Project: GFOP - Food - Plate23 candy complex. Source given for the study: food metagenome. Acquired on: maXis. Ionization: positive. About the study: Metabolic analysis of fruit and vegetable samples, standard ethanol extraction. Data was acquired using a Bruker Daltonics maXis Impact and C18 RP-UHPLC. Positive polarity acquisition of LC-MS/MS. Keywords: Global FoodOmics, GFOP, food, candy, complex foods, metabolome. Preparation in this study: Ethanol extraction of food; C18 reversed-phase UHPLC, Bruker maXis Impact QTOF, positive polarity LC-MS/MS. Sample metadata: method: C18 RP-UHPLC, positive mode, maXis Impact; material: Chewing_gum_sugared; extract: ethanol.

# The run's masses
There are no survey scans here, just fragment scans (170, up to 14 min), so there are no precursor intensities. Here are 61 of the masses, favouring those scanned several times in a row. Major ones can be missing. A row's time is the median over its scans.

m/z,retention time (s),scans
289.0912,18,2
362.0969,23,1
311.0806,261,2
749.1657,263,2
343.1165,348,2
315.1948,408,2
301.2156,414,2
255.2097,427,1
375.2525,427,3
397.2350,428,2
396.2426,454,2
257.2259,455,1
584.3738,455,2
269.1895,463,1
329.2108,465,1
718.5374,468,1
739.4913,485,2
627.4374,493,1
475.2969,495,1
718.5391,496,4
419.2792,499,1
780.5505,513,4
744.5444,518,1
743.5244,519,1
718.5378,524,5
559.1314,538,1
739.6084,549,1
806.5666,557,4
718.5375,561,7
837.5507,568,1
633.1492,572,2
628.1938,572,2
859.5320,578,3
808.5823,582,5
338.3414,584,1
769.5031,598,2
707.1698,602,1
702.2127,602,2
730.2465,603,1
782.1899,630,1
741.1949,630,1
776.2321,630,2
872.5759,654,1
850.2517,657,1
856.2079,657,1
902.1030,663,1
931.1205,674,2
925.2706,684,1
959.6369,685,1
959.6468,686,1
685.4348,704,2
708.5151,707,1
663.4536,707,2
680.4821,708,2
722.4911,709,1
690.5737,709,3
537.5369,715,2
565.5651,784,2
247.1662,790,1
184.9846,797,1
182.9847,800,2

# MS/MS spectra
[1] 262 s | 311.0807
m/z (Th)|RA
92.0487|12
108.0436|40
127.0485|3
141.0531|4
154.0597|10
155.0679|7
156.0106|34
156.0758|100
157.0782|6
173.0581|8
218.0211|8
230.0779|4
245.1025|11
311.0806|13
Likely Sulfadimethoxine, COc1cc(NS(=O)(=O)c2ccc(N)cc2)nc(OC)n1 (C12H14N4O4S, [M+H]+). Confidence 0.79. Likely class: Benzene and substituted derivatives.
Structure candidates for C12H14N4O4S [M+H]+, most likely first:
Sulfadimethoxine, COc1cc(NS(=O)(=O)c2ccc(N)cc2)nc(OC)n1, p=0.79
sulphamoprine, COc1cc(OC)nc(NS(=O)(=O)c2ccc(N)cc2)n1, p=0.09
Sulfadoxine, COc1ncnc(NS(=O)(=O)c2ccc(N)cc2)c1OC, p=0.05
not listed, p=0.07

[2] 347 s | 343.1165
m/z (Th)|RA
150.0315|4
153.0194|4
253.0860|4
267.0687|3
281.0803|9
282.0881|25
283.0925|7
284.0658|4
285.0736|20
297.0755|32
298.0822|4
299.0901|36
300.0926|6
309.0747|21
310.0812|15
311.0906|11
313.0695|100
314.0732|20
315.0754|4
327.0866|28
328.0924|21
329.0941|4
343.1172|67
Neutral losses: CH4O (methanol) to 311.0906. Scutellarein tetramethyl ether, C19H18O6, [M+H]+, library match (level 2). SMILES COc1ccc(-c2cc(=O)c3c(OC)c(OC)c(OC)cc3o2)cc1

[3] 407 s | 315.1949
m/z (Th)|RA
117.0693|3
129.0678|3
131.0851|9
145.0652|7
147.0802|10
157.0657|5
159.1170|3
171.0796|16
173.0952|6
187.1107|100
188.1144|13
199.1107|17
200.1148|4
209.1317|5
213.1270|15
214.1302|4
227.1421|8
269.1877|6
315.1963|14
Neutral formula C20H26O3 ([M+H]+); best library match 1,4a-dimethyl-9-oxo-7-propan-2-yl-3,4,10,10a-tetrahydro-2H-phenanthrene-1-carboxylic acid, SMILES CC(C)c1ccc2c(c1)C(=O)CC1C(C)(C(=O)O)CCCC21C.

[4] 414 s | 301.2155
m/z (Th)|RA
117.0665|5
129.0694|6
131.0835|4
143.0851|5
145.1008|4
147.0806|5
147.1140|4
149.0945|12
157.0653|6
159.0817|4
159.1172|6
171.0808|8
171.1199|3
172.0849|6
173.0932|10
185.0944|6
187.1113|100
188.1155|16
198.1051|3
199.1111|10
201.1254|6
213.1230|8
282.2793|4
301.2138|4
Peaks explained: 199.1111 C14H15O+, 187.1113 C13H15O+, 149.0945 C10H13O+, 129.0694 C10H9+. Ion C20H29O2+, likely [M+H]+ of C20H28O2; structure open. Confidence 0.85.
Structure candidates for C20H28O2 [M+H]+, most likely first:
7-oxodehydroabietinol, CC(C)c1ccc2c(c1)C(=O)CC1C(C)(CO)CCCC21C, p=0.24
not listed, p=0.76

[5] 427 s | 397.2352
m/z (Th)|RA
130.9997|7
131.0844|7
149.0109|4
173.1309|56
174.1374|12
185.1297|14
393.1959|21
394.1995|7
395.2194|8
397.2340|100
Peaks explained: 173.1309 C13H17+, 131.0844 C10H11+. Ion C23H34NaO4+, likely [M+Na]+ of C23H34O4; structure open. Confidence 0.76.
Structure candidates for C23H34O4 [M+Na]+, most likely first:
Calcitroate, C=C1C(=CC=C2CCCC3(C)C2CCC3C(C)CC(=O)O)CC(O)CC1O, p=0.23
Digitoxigenin, CC12CCC(O)CC1CCC1C2CCC2(C)C(C3=CC(=O)OC3)CCC12O, p=0.09
CC1(C2CC=C3C4CC(O)C56CC5CCC6(C)C4CC(O)C32C)OCCO1, p=0.05
not listed, p=0.63

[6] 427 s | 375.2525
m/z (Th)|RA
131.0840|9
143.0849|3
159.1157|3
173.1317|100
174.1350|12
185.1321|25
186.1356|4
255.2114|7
Appears at about the same time as scan 5, and the two masses fit one molecule, C23H34O4, as [M+Na]+ there and [M+H]+ here. The ion is then C23H35O4+.

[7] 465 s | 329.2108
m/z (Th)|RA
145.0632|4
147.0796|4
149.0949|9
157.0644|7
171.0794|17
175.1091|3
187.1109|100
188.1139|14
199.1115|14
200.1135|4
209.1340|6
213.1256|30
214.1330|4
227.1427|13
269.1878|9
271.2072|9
Tentatively methyl 7-oxodehydroabietate, COC(=O)C1(C)CCCC2(C)c3ccc(C(C)C)cc3C(=O)CC12 (C21H28O3, [M+H]+). Confidence 0.53.
Structure candidates for C21H28O3 [M+H]+, most likely first:
methyl 7-oxodehydroabietate, COC(=O)C1(C)CCCC2(C)c3ccc(C(C)C)cc3C(=O)CC12, p=0.53
Cc1c(C(C)C)ccc2c1C(=O)CC1C(C)(C(=O)O)CCCC21C, p=0.04
not listed, p=0.43

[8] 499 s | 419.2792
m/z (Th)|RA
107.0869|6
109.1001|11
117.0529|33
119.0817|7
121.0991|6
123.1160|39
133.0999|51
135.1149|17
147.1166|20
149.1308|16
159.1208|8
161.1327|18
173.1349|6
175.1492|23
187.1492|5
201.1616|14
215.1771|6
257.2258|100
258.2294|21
Losses from the precursor: C6H10O5 to 257.2258. Ion C25H39O5+, likely [M+H]+ of C25H38O5; structure open. Confidence 0.77. Likely class: Prenol lipids.

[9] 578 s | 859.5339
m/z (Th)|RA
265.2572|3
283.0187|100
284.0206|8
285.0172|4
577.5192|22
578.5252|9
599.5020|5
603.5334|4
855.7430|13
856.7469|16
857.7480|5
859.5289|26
Ion C43H81NaO13P+, likely [M+Na]+ of C43H81O13P; structure open. Confidence 0.96. Likely class: Glycerophospholipids.

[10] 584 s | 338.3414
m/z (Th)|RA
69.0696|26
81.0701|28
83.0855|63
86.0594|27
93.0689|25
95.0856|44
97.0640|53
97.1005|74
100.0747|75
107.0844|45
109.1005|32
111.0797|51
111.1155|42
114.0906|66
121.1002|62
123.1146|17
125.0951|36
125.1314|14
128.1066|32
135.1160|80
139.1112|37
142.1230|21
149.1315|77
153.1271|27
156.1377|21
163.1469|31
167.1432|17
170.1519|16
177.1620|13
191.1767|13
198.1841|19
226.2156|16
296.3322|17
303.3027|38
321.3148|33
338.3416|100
Lipid FA 22:1 amide (C22H43NO, [M+H]+), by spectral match.

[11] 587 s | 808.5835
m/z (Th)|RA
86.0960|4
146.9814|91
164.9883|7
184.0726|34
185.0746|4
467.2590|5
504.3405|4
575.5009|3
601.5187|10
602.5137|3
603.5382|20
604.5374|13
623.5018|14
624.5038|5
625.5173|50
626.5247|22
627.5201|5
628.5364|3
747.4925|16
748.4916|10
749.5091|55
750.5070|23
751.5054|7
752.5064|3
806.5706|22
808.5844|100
Level 3: C44H84NO8P | [M+Na]+ | PC 36:2 or isomer.

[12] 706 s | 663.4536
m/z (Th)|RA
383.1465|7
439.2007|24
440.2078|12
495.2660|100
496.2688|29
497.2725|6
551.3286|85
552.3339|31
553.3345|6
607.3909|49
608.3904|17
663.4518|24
C42H63O4P, seen as [M+H]+. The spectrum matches Tris(2,4-di-tert-butylphenyl)phosphate, CC(C)(C)c1ccc(OP(=O)(Oc2ccc(C(C)(C)C)cc2C(C)(C)C)Oc2ccc(C(C)(C)C)cc2C(C)(C)C)c(C(C)(C)C)c1 (MSI level 2).

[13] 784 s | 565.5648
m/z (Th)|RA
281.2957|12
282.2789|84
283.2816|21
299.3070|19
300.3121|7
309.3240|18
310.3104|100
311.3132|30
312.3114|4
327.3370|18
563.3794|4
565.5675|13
[M+H]+ of C36H72N2O2; probably N-[2-(hexadecanoylamino)ethyl]octadecanamide, CCCCCCCCCCCCCCCCCC(=O)NCCNC(=O)CCCCCCCCCCCCCCC or a near isomer. Confidence 0.73.

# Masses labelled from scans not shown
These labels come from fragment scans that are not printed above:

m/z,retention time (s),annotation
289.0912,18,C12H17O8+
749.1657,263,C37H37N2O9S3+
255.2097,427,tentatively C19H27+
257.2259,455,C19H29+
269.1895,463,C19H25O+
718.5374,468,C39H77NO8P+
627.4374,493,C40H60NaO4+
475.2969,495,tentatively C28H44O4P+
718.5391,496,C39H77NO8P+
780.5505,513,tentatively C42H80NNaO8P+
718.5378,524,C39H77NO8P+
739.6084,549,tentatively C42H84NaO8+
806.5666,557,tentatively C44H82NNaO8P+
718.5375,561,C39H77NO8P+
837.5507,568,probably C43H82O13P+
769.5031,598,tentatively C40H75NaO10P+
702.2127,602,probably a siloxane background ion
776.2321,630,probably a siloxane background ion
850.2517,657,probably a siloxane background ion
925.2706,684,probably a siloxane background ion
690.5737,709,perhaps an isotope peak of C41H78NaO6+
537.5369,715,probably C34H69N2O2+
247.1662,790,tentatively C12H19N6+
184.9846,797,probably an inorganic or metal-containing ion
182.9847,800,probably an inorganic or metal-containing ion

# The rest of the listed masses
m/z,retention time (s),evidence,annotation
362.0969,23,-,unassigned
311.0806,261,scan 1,"likely Sulfadimethoxine, C12H14N4O4S [M+H]+, often an added standard"
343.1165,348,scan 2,"putatively Scutellarein tetramethyl ether, C19H18O6 [M+H]+"
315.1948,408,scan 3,"putatively 1,4a-dimethyl-9-oxo-7-propan-2-yl-3,4,10,10a-tetrahydro-2H-phenanthrene-1-carboxylic acid, C20H26O3 [M+H]+"
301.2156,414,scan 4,probably C20H28O2 [M+H]+
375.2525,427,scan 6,probably C23H34O4 [M+H]+
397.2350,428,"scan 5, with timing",probably [M+Na]+ of the molecule that gives 375.2525 (C23H34O4)
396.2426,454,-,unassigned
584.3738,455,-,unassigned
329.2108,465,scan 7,"tentatively methyl 7-oxodehydroabietate, C21H28O3 [M+H]+"
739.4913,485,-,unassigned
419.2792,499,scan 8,probably C25H38O5 [M+H]+
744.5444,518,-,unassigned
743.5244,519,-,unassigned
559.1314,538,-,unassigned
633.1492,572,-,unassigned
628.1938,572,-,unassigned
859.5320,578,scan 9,probably C43H81O13P [M+Na]+
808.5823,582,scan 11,"tentatively PC 36:2 or an isomer, C44H84NO8P [M+Na]+"
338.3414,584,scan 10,"putatively FA 22:1 amide, C22H43NO [M+H]+, usually a lab contaminant"
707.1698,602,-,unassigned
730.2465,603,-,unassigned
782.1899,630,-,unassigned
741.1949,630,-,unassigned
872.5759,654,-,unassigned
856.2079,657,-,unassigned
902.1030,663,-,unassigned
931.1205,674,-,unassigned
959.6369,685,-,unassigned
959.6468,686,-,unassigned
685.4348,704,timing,"probably [M+Na]+ of the molecule that gives 663.4536 (putatively Tris(2,4-di-tert-butylphenyl)phosphate), usually a lab contaminant"
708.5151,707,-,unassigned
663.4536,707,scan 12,"putatively Tris(2,4-di-tert-butylphenyl)phosphate, C42H63O4P [M+H]+, usually a lab contaminant"
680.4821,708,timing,"probably [M+NH4]+ of the molecule that gives 663.4536 (putatively Tris(2,4-di-tert-butylphenyl)phosphate), usually a lab contaminant"
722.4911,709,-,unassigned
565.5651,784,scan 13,"likely N-[2-(hexadecanoylamino)ethyl]octadecanamide or an isomer, C36H72N2O2 [M+H]+, usually a lab contaminant"

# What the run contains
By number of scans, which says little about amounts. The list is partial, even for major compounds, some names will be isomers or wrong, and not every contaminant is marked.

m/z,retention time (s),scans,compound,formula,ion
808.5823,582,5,tentatively PC 36:2 or an isomer,C44H84NO8P,[M+Na]+
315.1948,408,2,"putatively 1,4a-dimethyl-9-oxo-7-propan-2-yl-3,4,10,10a-tetrahydro-2H-phenanthrene-1-carboxylic acid",C20H26O3,[M+H]+
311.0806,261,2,"likely Sulfadimethoxine, often an added standard",C12H14N4O4S,[M+H]+
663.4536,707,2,"putatively Tris(2,4-di-tert-butylphenyl)phosphate, usually a lab contaminant",C42H63O4P,[M+H]+
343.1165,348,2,putatively Scutellarein tetramethyl ether,C19H18O6,[M+H]+
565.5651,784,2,"likely N-[2-(hexadecanoylamino)ethyl]octadecanamide or an isomer, usually a lab contaminant",C36H72N2O2,[M+H]+
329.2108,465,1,tentatively methyl 7-oxodehydroabietate,C21H28O3,[M+H]+
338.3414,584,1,"putatively FA 22:1 amide, usually a lab contaminant",C22H43NO,[M+H]+